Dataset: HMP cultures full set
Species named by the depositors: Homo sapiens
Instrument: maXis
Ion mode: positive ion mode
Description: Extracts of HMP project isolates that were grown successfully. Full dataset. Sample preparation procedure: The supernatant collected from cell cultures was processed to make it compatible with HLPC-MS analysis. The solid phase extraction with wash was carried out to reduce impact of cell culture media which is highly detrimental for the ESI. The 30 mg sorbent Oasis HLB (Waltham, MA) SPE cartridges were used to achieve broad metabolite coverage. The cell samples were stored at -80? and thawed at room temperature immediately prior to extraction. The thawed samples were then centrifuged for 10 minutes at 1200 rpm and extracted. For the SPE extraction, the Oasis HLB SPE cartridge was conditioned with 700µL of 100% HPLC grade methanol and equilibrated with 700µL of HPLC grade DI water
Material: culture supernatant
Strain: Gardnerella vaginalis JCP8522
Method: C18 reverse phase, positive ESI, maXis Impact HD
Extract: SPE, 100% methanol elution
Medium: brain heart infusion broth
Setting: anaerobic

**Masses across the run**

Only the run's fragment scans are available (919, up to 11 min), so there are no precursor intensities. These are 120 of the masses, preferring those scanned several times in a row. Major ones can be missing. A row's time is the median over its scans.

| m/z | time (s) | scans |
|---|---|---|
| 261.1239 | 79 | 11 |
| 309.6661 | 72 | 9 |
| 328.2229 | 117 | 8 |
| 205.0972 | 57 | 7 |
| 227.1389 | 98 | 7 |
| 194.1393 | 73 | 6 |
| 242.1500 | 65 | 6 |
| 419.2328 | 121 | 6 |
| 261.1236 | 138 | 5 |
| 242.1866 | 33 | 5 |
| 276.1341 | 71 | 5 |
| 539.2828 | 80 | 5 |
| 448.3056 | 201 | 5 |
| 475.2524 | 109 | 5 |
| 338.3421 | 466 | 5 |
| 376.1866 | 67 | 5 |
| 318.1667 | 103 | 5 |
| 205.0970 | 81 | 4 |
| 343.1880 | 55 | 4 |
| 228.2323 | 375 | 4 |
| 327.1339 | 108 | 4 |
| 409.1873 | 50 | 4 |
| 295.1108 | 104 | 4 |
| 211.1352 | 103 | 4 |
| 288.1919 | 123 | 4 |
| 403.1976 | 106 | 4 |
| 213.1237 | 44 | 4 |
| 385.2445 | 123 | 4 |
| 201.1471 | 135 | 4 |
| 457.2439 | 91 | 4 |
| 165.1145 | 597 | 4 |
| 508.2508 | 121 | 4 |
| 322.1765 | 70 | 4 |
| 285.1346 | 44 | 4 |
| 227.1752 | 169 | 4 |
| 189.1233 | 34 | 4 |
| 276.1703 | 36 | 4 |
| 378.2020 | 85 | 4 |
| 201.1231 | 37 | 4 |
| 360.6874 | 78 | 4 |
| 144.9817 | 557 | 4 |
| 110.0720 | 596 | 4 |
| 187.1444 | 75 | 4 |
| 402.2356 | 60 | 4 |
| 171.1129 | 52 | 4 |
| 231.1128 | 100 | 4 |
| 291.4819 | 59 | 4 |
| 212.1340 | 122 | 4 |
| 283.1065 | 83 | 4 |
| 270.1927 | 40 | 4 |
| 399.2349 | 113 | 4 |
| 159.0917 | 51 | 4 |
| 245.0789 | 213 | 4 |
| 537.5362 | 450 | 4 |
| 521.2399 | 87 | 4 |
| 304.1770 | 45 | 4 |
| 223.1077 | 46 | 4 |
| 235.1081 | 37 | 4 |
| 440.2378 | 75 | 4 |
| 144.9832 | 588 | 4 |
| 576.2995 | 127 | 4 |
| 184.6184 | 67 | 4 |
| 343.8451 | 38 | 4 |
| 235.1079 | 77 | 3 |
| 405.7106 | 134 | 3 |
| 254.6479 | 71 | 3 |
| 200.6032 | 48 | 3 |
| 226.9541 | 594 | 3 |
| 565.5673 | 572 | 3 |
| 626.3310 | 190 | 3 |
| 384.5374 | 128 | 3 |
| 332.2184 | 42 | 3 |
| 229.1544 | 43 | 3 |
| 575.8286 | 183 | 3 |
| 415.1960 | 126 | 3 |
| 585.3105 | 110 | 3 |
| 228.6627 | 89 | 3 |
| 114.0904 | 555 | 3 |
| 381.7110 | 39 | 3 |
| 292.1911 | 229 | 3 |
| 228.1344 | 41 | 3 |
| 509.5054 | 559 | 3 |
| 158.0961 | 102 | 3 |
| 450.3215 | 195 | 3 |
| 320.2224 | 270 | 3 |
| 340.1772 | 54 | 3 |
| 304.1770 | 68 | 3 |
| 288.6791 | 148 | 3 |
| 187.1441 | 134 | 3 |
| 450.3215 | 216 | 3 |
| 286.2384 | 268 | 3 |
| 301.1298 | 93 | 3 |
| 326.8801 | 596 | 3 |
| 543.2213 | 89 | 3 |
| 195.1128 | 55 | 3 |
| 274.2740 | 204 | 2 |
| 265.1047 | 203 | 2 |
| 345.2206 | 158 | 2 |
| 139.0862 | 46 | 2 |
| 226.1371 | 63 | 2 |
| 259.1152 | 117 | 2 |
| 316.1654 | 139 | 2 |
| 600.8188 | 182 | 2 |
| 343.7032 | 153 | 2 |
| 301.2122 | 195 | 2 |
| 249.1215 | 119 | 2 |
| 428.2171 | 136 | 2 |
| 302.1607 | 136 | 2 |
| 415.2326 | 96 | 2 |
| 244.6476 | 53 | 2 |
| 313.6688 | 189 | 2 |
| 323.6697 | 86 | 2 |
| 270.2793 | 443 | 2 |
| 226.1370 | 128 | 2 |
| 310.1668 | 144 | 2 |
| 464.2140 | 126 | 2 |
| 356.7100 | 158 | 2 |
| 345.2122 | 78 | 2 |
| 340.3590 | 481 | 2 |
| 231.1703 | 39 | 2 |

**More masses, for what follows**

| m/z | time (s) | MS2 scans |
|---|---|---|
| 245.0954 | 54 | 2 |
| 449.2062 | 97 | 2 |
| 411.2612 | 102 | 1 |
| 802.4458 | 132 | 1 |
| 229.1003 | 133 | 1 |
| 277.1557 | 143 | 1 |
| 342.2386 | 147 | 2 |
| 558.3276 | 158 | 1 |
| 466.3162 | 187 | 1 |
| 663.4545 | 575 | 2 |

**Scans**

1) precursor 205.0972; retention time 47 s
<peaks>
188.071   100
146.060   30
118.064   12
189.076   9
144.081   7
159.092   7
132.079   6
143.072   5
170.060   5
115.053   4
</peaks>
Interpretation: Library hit: Tryptophan; C11H12N2O2; [M+H]+; NC(Cc1c[nH]c2ccccc12)C(=O)O. Could also be O=C(O)CNCc1c[nH]c2ccccc12.
Peak formulas, by exact mass: m/z 115.053 C9H7+; m/z 118.064 C8H8N+; m/z 144.081 C10H10N+; m/z 146.060 C9H8NO+; m/z 159.092 C10H11N2+; m/z 170.060 C11H8NO+; m/z 188.071 C11H10NO2+

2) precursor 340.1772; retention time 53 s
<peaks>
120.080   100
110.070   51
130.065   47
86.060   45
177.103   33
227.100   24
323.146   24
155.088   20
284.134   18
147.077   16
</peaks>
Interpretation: [M+H]+ of C18H21N5O2; best candidate, uncertain: Alogliptin, Cn1c(=O)cc(N2CCCC(N)C2)n(Cc2ccccc2C#N)c1=O. This scan alone may not settle the call.
Peak formulas, by exact mass: m/z 86.060 C4H8NO+; m/z 110.070 C5H8N3+; m/z 130.065 C9H8N+; m/z 177.103 C10H13N2O+
Ranked candidates for C18H21N5O2 [M+H]+: Alogliptin, Cn1c(=O)cc(N2CCCC(N)C2)n(Cc2ccccc2C#N)c1=O 0.56; something else 0.44

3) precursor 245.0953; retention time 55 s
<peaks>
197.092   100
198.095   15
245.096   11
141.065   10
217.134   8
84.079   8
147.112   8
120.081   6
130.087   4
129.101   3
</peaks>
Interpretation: [M+H]+ of C10H16N2O3S; a weak lead is CSCCC1NC(=O)C2CC(O)CN2C1=O or something close to it. Likely class: Carboxylic acids and derivatives.
Peak formulas, by exact mass: m/z 141.065 C6H9N2O2+; m/z 147.112 C6H15N2O2+; m/z 197.092 C9H13N2O3+; m/z 245.096 C10H17N2O3S+ precursor

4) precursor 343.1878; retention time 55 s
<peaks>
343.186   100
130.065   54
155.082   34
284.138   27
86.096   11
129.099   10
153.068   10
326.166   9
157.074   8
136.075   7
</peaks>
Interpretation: [M+H]+ of C17H22N6O2; a weak lead is NC(N)=NCCCC1NC(=O)C(Cc2c[nH]c3ccccc23)NC1=O or something close to it. Likely class: Indoles and derivatives. This scan alone may not settle the call.
Peak formulas, by exact mass: m/z 86.096 C5H12N+; m/z 130.065 C9H8N+; m/z 136.075 C8H10NO+; m/z 153.068 C12H9+; m/z 284.138 C16H18N3O2+; m/z 343.186 C17H23N6O2+ precursor

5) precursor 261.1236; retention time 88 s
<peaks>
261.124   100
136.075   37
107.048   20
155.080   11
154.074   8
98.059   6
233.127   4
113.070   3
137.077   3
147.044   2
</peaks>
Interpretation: Putatively cyclo(tyrosyl-prolyl) (C14H16N2O3, [M+H]+): O=C1C(Cc2ccc(O)cc2)N=C(O)C2CCCN12.
Peak formulas, by exact mass: m/z 98.059 C5H8NO+; m/z 107.048 C7H7O+ hydroxybenzyl; m/z 113.070 C5H9N2O+; m/z 136.075 C8H10NO+ tyrosine immonium; m/z 147.044 C9H7O2+; m/z 154.074 C7H10N2O2+•; m/z 155.080 C7H11N2O2+; m/z 233.127 C13H17N2O2+; m/z 261.124 C14H17N2O3+ precursor

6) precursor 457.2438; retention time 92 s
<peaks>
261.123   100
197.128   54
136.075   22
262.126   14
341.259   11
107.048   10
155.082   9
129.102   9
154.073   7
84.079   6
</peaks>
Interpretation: [M+H]+ of C24H32N4O5; a weak lead is Mabetailiamide, CC(C)C1NC(=O)C2CCCN2C(=O)C(Cc2ccc(O)cc2)NC(=O)C2CCCN2C1=O or something close to it.
Peak formulas, by exact mass: m/z 84.079 C5H10N+; m/z 107.048 C7H7O+; m/z 129.102 C6H13N2O+; m/z 136.075 C8H10NO+; m/z 155.082 C7H11N2O2+; m/z 197.128 C10H17N2O2+; m/z 261.123 C14H17N2O3+; m/z 341.259 C22H33N2O+

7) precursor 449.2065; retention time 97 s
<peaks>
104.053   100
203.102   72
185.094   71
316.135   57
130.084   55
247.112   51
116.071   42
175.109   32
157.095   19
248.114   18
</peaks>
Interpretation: Likely CSCCC(NC(=O)C(NC(=O)C(N)C(C)O)C(C)O)C(=O)N1CCCC1C(=O)O or a close isomer (C18H32N4O7S, [M+H]+). Likely class: Carboxylic acids and derivatives.
Peak formulas, by exact mass: m/z 104.053 C4H10NS+; m/z 116.071 C5H10NO2+; m/z 157.095 C7H13N2O2+; m/z 175.109 C10H13N3+•; m/z 185.094 C11H11N3+•; m/z 203.102 C8H15N2O4+; m/z 247.112 C15H19OS+

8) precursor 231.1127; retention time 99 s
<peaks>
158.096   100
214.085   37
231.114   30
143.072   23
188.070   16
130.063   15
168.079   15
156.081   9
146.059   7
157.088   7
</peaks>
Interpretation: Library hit: Tetrahydroharman-3-carboxylic acid; C13H14N2O2; [M+H]+; CC1NC(C(=O)O)Cc2c1[nH]c1ccccc21.
Peak formulas, by exact mass: m/z 143.072 C10H9N+•; m/z 146.059 C9H8NO+; m/z 158.096 C11H12N+; m/z 168.079 C12H10N+; m/z 188.070 C11H10NO2+; m/z 214.085 C13H12NO2+; m/z 231.114 C13H15N2O2+ precursor

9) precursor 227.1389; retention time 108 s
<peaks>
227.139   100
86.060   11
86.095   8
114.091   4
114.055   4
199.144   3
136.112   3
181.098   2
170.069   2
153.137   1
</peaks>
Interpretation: Neutral formula C11H18N2O3 ([M+H]+); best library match cyclo(L-Leu-L-4-Hyp), SMILES C12CC(O)CN1C(=O)C(CC(C)C)NC2=O. No standard was run, so an isomer is possible.
Peak formulas, by exact mass: m/z 86.060 C4H8NO+; m/z 86.095 C5H12N+; m/z 114.055 C5H8NO2+; m/z 114.091 C6H12NO+; m/z 136.112 C9H14N+; m/z 153.137 C9H17N2+; m/z 199.144 C10H19N2O2+; m/z 227.139 C11H19N2O3+ precursor

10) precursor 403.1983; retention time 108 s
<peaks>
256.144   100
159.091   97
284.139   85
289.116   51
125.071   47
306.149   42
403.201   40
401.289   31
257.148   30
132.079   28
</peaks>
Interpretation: [M+H]+ of C20H26N4O5; a weak lead is CC(O)C(NC(=O)C(Cc1c[nH]c2ccccc12)NC(=O)C1CCCN1)C(=O)O or something close to it.
Peak formulas, by exact mass: m/z 125.071 C6H9N2O+; m/z 132.079 C9H10N+; m/z 159.091 C10H11N2+; m/z 256.144 C15H18N3O+; m/z 284.139 C16H18N3O2+; m/z 289.116 C15H17N2O4+

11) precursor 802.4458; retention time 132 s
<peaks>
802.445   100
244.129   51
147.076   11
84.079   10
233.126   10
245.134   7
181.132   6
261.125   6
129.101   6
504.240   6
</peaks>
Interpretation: [M+H]+ of C38H59N9O10; a weak lead is CC(NC(=O)C(N)CCCCN)C(=O)NC(C(=O)N1CCCC1C(=O)NC(Cc1ccc(O)cc1)C(=O)N1CCCC1C(=O)NC(CCC(N)=O)C(=O)O)C(C)C or something close to it.
Peak formulas, by exact mass: m/z 84.079 C5H10N+; m/z 129.101 C6H13N2O+; m/z 147.076 C5H11N2O3+; m/z 181.132 C10H17N2O+; m/z 802.445 C38H60N9O10+ precursor

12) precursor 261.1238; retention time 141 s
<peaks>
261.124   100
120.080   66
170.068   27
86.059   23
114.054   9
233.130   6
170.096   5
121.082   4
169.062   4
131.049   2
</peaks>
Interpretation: [M+H]+ of C14H16N2O3. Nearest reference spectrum cyclo(Phe-4-Hyp), C1(Cc2ccccc2)NC(=O)C2CC(O)CN2C1=O; the fit is partial, so an isomer is as likely.
Peak formulas, by exact mass: m/z 114.054 C5H8NO2+; m/z 131.049 C9H7O+; m/z 170.068 C7H10N2O3+•; m/z 261.124 C14H17N2O3+ precursor

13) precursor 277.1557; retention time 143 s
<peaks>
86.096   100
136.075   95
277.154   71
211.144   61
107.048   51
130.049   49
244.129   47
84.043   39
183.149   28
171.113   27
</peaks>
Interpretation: [M+H]+ of C15H20N2O3; a weak lead is Cyclo(Tyr-Leu), CC(C)CC1NC(=O)C(Cc2ccc(O)cc2)NC1=O or something close to it.
Peak formulas, by exact mass: m/z 84.043 C4H6NO+; m/z 86.096 C5H12N+; m/z 107.048 C7H7O+; m/z 130.049 C5H8NO3+; m/z 136.075 C8H10NO+; m/z 171.113 C8H15N2O2+; m/z 211.144 C11H19N2O2+; m/z 277.154 C15H21N2O3+ precursor
Ranked candidates for C15H20N2O3 [M+H]+: Cyclo(Tyr-Leu), CC(C)CC1NC(=O)C(Cc2ccc(O)cc2)NC1=O 0.43; CCC(C)C1NC(=O)C(Cc2ccc(O)cc2)NC1=O 0.11; something else 0.46

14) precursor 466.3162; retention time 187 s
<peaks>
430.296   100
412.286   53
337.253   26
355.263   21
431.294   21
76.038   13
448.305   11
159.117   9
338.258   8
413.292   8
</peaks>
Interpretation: [M+H]+ of C26H43NO6; a weak lead is glycohyocholic acid, CC(CCC(=O)NCC(=O)O)C1CCC2C3C(O)C(O)C4CC(O)CCC4(C)C3CCC12C or something close to it.
Peak formulas, by exact mass: m/z 76.038 C2H6NO2+; m/z 159.117 C12H15+; m/z 337.253 C24H33O+; m/z 355.263 C24H35O2+; m/z 430.296 C26H40NO4+; m/z 448.305 C26H42NO5+

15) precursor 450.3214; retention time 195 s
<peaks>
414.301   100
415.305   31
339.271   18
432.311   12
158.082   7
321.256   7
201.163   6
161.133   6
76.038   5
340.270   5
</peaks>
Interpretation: C26H43NO5, [M+H]+: Glycoursodeoxycholic acid or an isomer (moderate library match). CC(CCC(=O)NCC(=O)O)C1CCC2C3C(O)CC4CC(O)CCC4(C)C3CCC12C The isomer Glycohyodeoxycholic acid (CC(CCC(=O)NCC(=O)O)C1CCC2C3CC(O)C4CC(O)CCC4(C)C3CCC12C) fits about as well.
Peak formulas, by exact mass: m/z 158.082 C7H12NO3+; m/z 201.163 C15H21+; m/z 321.256 C24H33+; m/z 414.301 C26H40NO3+; m/z 432.311 C26H42NO4+

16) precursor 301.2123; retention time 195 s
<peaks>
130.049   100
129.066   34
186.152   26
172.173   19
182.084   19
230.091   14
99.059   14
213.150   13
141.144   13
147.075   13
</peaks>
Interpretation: Likely Gln-C10:0, CCCCCCCCCC(=O)NC(CCC(N)=O)C(=O)O or a close isomer (C15H28N2O4, [M+H]+). Likely class: Carboxylic acids and derivatives.
Peak formulas, by exact mass: m/z 129.066 C5H9N2O2+; m/z 130.049 C5H8NO3+; m/z 147.075 C5H11N2O3+; m/z 213.150 C15H19N+•
Ranked candidates for C15H28N2O4 [M+H]+: Gln-C10:0, CCCCCCCCCC(=O)NC(CCC(N)=O)C(=O)O 0.21; something else 0.79

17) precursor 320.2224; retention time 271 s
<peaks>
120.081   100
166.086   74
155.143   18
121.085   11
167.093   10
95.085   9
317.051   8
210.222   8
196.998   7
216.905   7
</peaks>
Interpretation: [M+H]+ of C19H29NO3. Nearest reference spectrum Phe-C10:0, C(C)CCCCCCCC(=O)NC(Cc1ccccc1)C(=O)O; the fit is partial, so an isomer is as likely.
Peak formulas, by exact mass: m/z 95.085 C7H11+; m/z 155.143 C10H19O+; m/z 166.086 C9H12NO2+

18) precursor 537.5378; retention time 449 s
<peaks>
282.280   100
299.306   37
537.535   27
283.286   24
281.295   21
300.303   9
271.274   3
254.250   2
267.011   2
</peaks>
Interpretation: [M+H]+ of C34H68N2O2; a weak lead is N-[2-(hexadecanoylamino)ethyl]hexadecanamide, CCCCCCCCCCCCCCCC(=O)NCCNC(=O)CCCCCCCCCCCCCCC or something close to it. Likely class: Fatty Acyls.
Peak formulas, by exact mass: m/z 281.295 C18H37N2+; m/z 282.280 C18H36NO+; m/z 299.306 C18H39N2O+; m/z 537.535 C34H69N2O2+ precursor

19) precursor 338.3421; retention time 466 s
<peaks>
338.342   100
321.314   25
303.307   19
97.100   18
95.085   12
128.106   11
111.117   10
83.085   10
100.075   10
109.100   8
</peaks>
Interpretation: FA 22:1 amide, C22H43NO, [M+H]+ (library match).
Peak formulas, by exact mass: m/z 83.085 C6H11+; m/z 95.085 C7H11+; m/z 97.100 C7H13+; m/z 100.075 C5H10NO+; m/z 109.100 C8H13+; m/z 111.117 C8H15+; m/z 128.106 C7H14NO+; m/z 321.314 C22H41O+; m/z 338.342 C22H44NO+ precursor

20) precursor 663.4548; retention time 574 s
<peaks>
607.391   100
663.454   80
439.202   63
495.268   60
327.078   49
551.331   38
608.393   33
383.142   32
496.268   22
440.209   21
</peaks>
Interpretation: [M+H]+ of C42H63O4P, probably Tris(2,4-di-tert-butylphenyl)phosphate, CC(C)(C)c1ccc(OP(=O)(Oc2ccc(C(C)(C)C)cc2C(C)(C)C)Oc2ccc(C(C)(C)C)cc2C(C)(C)C)c(C(C)(C)C)c1.

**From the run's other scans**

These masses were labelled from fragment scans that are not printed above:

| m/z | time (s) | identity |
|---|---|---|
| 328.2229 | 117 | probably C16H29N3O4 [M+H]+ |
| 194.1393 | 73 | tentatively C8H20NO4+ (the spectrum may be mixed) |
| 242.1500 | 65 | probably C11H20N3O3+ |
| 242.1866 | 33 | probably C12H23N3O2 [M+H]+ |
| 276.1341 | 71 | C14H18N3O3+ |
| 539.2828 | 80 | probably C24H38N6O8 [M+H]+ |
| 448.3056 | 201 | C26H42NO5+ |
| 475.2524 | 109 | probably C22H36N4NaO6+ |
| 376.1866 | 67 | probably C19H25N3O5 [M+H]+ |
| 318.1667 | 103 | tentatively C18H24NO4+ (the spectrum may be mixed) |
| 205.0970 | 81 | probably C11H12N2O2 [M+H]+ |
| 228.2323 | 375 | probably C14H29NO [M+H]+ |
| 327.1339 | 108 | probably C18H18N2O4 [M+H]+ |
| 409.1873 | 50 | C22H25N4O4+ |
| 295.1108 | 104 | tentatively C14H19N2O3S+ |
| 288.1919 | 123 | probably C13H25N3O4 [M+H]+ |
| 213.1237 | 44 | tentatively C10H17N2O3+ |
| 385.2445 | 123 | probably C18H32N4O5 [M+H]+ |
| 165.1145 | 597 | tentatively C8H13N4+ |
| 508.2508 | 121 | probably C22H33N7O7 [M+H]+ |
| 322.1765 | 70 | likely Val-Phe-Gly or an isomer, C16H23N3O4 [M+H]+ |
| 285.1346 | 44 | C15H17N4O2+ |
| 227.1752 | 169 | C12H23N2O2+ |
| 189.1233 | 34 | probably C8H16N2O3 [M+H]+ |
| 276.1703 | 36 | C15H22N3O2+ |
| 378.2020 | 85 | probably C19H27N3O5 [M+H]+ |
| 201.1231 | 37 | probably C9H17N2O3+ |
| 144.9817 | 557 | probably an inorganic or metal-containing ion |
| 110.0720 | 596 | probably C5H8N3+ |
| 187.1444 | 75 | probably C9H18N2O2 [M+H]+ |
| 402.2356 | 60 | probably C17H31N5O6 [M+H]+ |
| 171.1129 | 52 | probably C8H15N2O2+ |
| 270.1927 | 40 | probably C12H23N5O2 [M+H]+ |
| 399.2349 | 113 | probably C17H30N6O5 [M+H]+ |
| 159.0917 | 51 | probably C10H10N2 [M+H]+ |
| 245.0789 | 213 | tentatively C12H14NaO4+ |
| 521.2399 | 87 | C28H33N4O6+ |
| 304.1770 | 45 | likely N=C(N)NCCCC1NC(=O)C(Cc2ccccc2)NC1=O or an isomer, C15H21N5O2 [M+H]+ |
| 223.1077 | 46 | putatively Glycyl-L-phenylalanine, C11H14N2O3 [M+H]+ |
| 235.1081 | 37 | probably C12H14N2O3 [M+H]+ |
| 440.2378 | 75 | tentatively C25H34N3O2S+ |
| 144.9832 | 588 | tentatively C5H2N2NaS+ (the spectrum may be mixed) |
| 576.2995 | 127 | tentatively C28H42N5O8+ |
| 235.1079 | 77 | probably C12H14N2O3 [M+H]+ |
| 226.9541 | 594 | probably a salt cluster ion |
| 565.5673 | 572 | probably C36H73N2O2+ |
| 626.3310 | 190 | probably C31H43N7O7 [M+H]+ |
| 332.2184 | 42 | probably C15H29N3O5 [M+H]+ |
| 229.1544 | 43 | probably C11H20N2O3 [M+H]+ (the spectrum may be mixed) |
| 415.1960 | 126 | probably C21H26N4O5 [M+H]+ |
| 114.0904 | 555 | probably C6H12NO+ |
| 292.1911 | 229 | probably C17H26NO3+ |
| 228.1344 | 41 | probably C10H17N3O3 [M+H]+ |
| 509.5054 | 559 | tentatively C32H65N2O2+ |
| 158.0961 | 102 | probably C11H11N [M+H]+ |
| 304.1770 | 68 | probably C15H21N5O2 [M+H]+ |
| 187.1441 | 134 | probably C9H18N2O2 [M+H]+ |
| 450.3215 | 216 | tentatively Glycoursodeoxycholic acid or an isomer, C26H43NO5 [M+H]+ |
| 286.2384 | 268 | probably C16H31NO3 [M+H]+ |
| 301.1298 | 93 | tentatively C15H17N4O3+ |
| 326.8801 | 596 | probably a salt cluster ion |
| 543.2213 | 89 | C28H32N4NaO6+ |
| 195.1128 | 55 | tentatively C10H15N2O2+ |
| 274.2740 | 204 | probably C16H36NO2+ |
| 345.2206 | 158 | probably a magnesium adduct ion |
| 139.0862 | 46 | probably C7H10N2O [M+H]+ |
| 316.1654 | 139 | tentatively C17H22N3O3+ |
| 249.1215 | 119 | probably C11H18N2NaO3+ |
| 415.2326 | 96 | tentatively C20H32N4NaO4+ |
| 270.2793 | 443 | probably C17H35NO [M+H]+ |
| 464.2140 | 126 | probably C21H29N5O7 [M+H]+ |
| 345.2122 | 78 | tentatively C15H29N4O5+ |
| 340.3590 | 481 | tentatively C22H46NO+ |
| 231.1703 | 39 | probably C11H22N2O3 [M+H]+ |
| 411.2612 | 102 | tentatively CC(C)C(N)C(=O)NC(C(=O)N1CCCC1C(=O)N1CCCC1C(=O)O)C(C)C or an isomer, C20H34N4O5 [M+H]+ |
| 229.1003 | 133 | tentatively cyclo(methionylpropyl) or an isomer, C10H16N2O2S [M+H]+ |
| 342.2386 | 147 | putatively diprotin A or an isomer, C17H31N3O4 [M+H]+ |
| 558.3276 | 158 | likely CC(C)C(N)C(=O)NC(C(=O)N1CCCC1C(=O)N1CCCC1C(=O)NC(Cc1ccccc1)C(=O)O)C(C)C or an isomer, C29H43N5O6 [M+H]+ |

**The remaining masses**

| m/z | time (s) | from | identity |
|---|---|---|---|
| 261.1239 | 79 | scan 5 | putatively cyclo(tyrosyl-prolyl), C14H16N2O3 [M+H]+ |
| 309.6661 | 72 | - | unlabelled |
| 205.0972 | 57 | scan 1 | putatively Tryptophan or an isomer, C11H12N2O2 [M+H]+ |
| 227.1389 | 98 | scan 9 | putatively cyclo(L-Leu-L-4-Hyp) or an isomer, C11H18N2O3 [M+H]+ |
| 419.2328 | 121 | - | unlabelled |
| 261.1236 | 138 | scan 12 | tentatively cyclo(Phe-4-Hyp) or an isomer, C14H16N2O3 [M+H]+ |
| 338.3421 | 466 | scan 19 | putatively FA 22:1 amide, C22H43NO [M+H]+, usually a lab contaminant |
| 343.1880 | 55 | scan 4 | tentatively NC(N)=NCCCC1NC(=O)C(Cc2c[nH]c3ccccc23)NC1=O or an isomer, C17H22N6O2 [M+H]+ |
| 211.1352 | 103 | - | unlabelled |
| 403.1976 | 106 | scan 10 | tentatively CC(O)C(NC(=O)C(Cc1c[nH]c2ccccc12)NC(=O)C1CCCN1)C(=O)O or an isomer, C20H26N4O5 [M+H]+ |
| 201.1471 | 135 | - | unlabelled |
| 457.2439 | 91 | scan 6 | tentatively Mabetailiamide or an isomer, C24H32N4O5 [M+H]+ |
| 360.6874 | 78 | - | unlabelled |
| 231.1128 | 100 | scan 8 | putatively Tetrahydroharman-3-carboxylic acid, C13H14N2O2 [M+H]+ |
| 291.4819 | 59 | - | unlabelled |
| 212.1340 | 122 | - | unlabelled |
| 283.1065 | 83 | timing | probably [M+Na]+ of the molecule that gives 261.1239 (putatively cyclo(tyrosyl-prolyl)) |
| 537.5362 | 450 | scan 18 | tentatively N-[2-(hexadecanoylamino)ethyl]hexadecanamide or an isomer, C34H68N2O2 [M+H]+, usually a lab contaminant |
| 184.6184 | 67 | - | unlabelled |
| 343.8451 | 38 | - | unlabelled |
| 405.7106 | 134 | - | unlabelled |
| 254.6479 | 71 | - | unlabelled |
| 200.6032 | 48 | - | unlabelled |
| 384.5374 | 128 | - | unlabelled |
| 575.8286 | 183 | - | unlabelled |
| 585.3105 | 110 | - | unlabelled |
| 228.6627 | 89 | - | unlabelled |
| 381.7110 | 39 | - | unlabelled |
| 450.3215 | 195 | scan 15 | tentatively Glycoursodeoxycholic acid or an isomer, C26H43NO5 [M+H]+ |
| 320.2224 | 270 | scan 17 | tentatively Phe-C10:0 or an isomer, C19H29NO3 [M+H]+ |
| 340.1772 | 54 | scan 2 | tentatively Alogliptin, C18H21N5O2 [M+H]+ |
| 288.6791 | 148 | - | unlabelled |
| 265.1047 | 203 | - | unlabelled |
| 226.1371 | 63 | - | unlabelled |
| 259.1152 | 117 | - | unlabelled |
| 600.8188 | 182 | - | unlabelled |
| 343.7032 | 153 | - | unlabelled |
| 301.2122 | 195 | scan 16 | likely Gln-C10:0 or an isomer, C15H28N2O4 [M+H]+ |
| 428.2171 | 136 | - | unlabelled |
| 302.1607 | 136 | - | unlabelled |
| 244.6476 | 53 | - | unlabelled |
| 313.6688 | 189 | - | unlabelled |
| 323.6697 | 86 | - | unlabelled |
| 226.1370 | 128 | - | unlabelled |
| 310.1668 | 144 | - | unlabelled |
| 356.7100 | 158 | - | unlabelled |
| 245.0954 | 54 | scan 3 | tentatively CSCCC1NC(=O)C2CC(O)CN2C1=O or an isomer, C10H16N2O3S [M+H]+ |
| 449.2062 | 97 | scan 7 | likely CSCCC(NC(=O)C(NC(=O)C(N)C(C)O)C(C)O)C(=O)N1CCCC1C(=O)O or an isomer, C18H32N4O7S [M+H]+ |
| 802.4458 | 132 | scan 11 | tentatively CC(NC(=O)C(N)CCCCN)C(=O)NC(C(=O)N1CCCC1C(=O)NC(Cc1ccc(O)cc1)C(=O)N1CCCC1C(=O)NC(CCC(N)=O)C(=O)O)C(C)C or an isomer, C38H59N9O10 [M+H]+ |
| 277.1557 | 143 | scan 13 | tentatively Cyclo(Tyr-Leu) or an isomer, C15H20N2O3 [M+H]+ |
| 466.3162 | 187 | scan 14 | tentatively glycohyocholic acid or an isomer, C26H43NO6 [M+H]+ |
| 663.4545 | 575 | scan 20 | likely Tris(2,4-di-tert-butylphenyl)phosphate, C42H63O4P [M+H]+, usually a lab contaminant |

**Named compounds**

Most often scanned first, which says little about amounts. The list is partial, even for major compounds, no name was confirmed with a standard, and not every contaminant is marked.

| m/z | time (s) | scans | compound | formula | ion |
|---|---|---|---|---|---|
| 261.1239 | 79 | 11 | putatively cyclo(tyrosyl-prolyl) | C14H16N2O3 | [M+H]+ |
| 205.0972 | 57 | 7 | putatively Tryptophan or an isomer | C11H12N2O2 | [M+H]+ |
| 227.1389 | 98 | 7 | putatively cyclo(L-Leu-L-4-Hyp) or an isomer | C11H18N2O3 | [M+H]+ |
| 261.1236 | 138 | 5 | tentatively cyclo(Phe-4-Hyp) or an isomer | C14H16N2O3 | [M+H]+ |
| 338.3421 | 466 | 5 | putatively FA 22:1 amide, usually a lab contaminant | C22H43NO | [M+H]+ |
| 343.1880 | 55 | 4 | tentatively NC(N)=NCCCC1NC(=O)C(Cc2c[nH]c3ccccc23)NC1=O or an isomer | C17H22N6O2 | [M+H]+ |
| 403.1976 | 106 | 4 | tentatively CC(O)C(NC(=O)C(Cc1c[nH]c2ccccc12)NC(=O)C1CCCN1)C(=O)O or an isomer | C20H26N4O5 | [M+H]+ |
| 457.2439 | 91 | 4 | tentatively Mabetailiamide or an isomer | C24H32N4O5 | [M+H]+ |
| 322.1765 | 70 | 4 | likely Val-Phe-Gly or an isomer | C16H23N3O4 | [M+H]+ |
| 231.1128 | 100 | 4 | putatively Tetrahydroharman-3-carboxylic acid | C13H14N2O2 | [M+H]+ |
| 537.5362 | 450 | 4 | tentatively N-[2-(hexadecanoylamino)ethyl]hexadecanamide or an isomer, usually a lab contaminant | C34H68N2O2 | [M+H]+ |
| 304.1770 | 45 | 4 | likely N=C(N)NCCCC1NC(=O)C(Cc2ccccc2)NC1=O or an isomer | C15H21N5O2 | [M+H]+ |
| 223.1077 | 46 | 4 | putatively Glycyl-L-phenylalanine | C11H14N2O3 | [M+H]+ |
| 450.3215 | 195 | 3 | tentatively Glycoursodeoxycholic acid or an isomer | C26H43NO5 | [M+H]+ |
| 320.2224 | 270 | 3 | tentatively Phe-C10:0 or an isomer | C19H29NO3 | [M+H]+ |
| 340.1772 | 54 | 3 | tentatively Alogliptin | C18H21N5O2 | [M+H]+ |
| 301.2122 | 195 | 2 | likely Gln-C10:0 or an isomer | C15H28N2O4 | [M+H]+ |
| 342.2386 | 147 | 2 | putatively diprotin A or an isomer | C17H31N3O4 | [M+H]+ |
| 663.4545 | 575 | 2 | likely Tris(2,4-di-tert-butylphenyl)phosphate, usually a lab contaminant | C42H63O4P | [M+H]+ |
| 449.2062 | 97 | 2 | likely CSCCC(NC(=O)C(NC(=O)C(N)C(C)O)C(C)O)C(=O)N1CCCC1C(=O)O or an isomer | C18H32N4O7S | [M+H]+ |
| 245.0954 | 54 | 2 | tentatively CSCCC1NC(=O)C2CC(O)CN2C1=O or an isomer | C10H16N2O3S | [M+H]+ |
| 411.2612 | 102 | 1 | tentatively CC(C)C(N)C(=O)NC(C(=O)N1CCCC1C(=O)N1CCCC1C(=O)O)C(C)C or an isomer | C20H34N4O5 | [M+H]+ |
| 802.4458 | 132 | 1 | tentatively CC(NC(=O)C(N)CCCCN)C(=O)NC(C(=O)N1CCCC1C(=O)NC(Cc1ccc(O)cc1)C(=O)N1CCCC1C(=O)NC(CCC(N)=O)C(=O)O)C(C)C or an isomer | C38H59N9O10 | [M+H]+ |
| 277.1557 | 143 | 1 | tentatively Cyclo(Tyr-Leu) or an isomer | C15H20N2O3 | [M+H]+ |
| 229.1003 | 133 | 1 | tentatively cyclo(methionylpropyl) or an isomer | C10H16N2O2S | [M+H]+ |
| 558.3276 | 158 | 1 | likely CC(C)C(N)C(=O)NC(C(=O)N1CCCC1C(=O)N1CCCC1C(=O)NC(Cc1ccccc1)C(=O)O)C(C)C or an isomer | C29H43N5O6 | [M+H]+ |
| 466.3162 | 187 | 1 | tentatively glycohyocholic acid or an isomer | C26H43NO6 | [M+H]+ |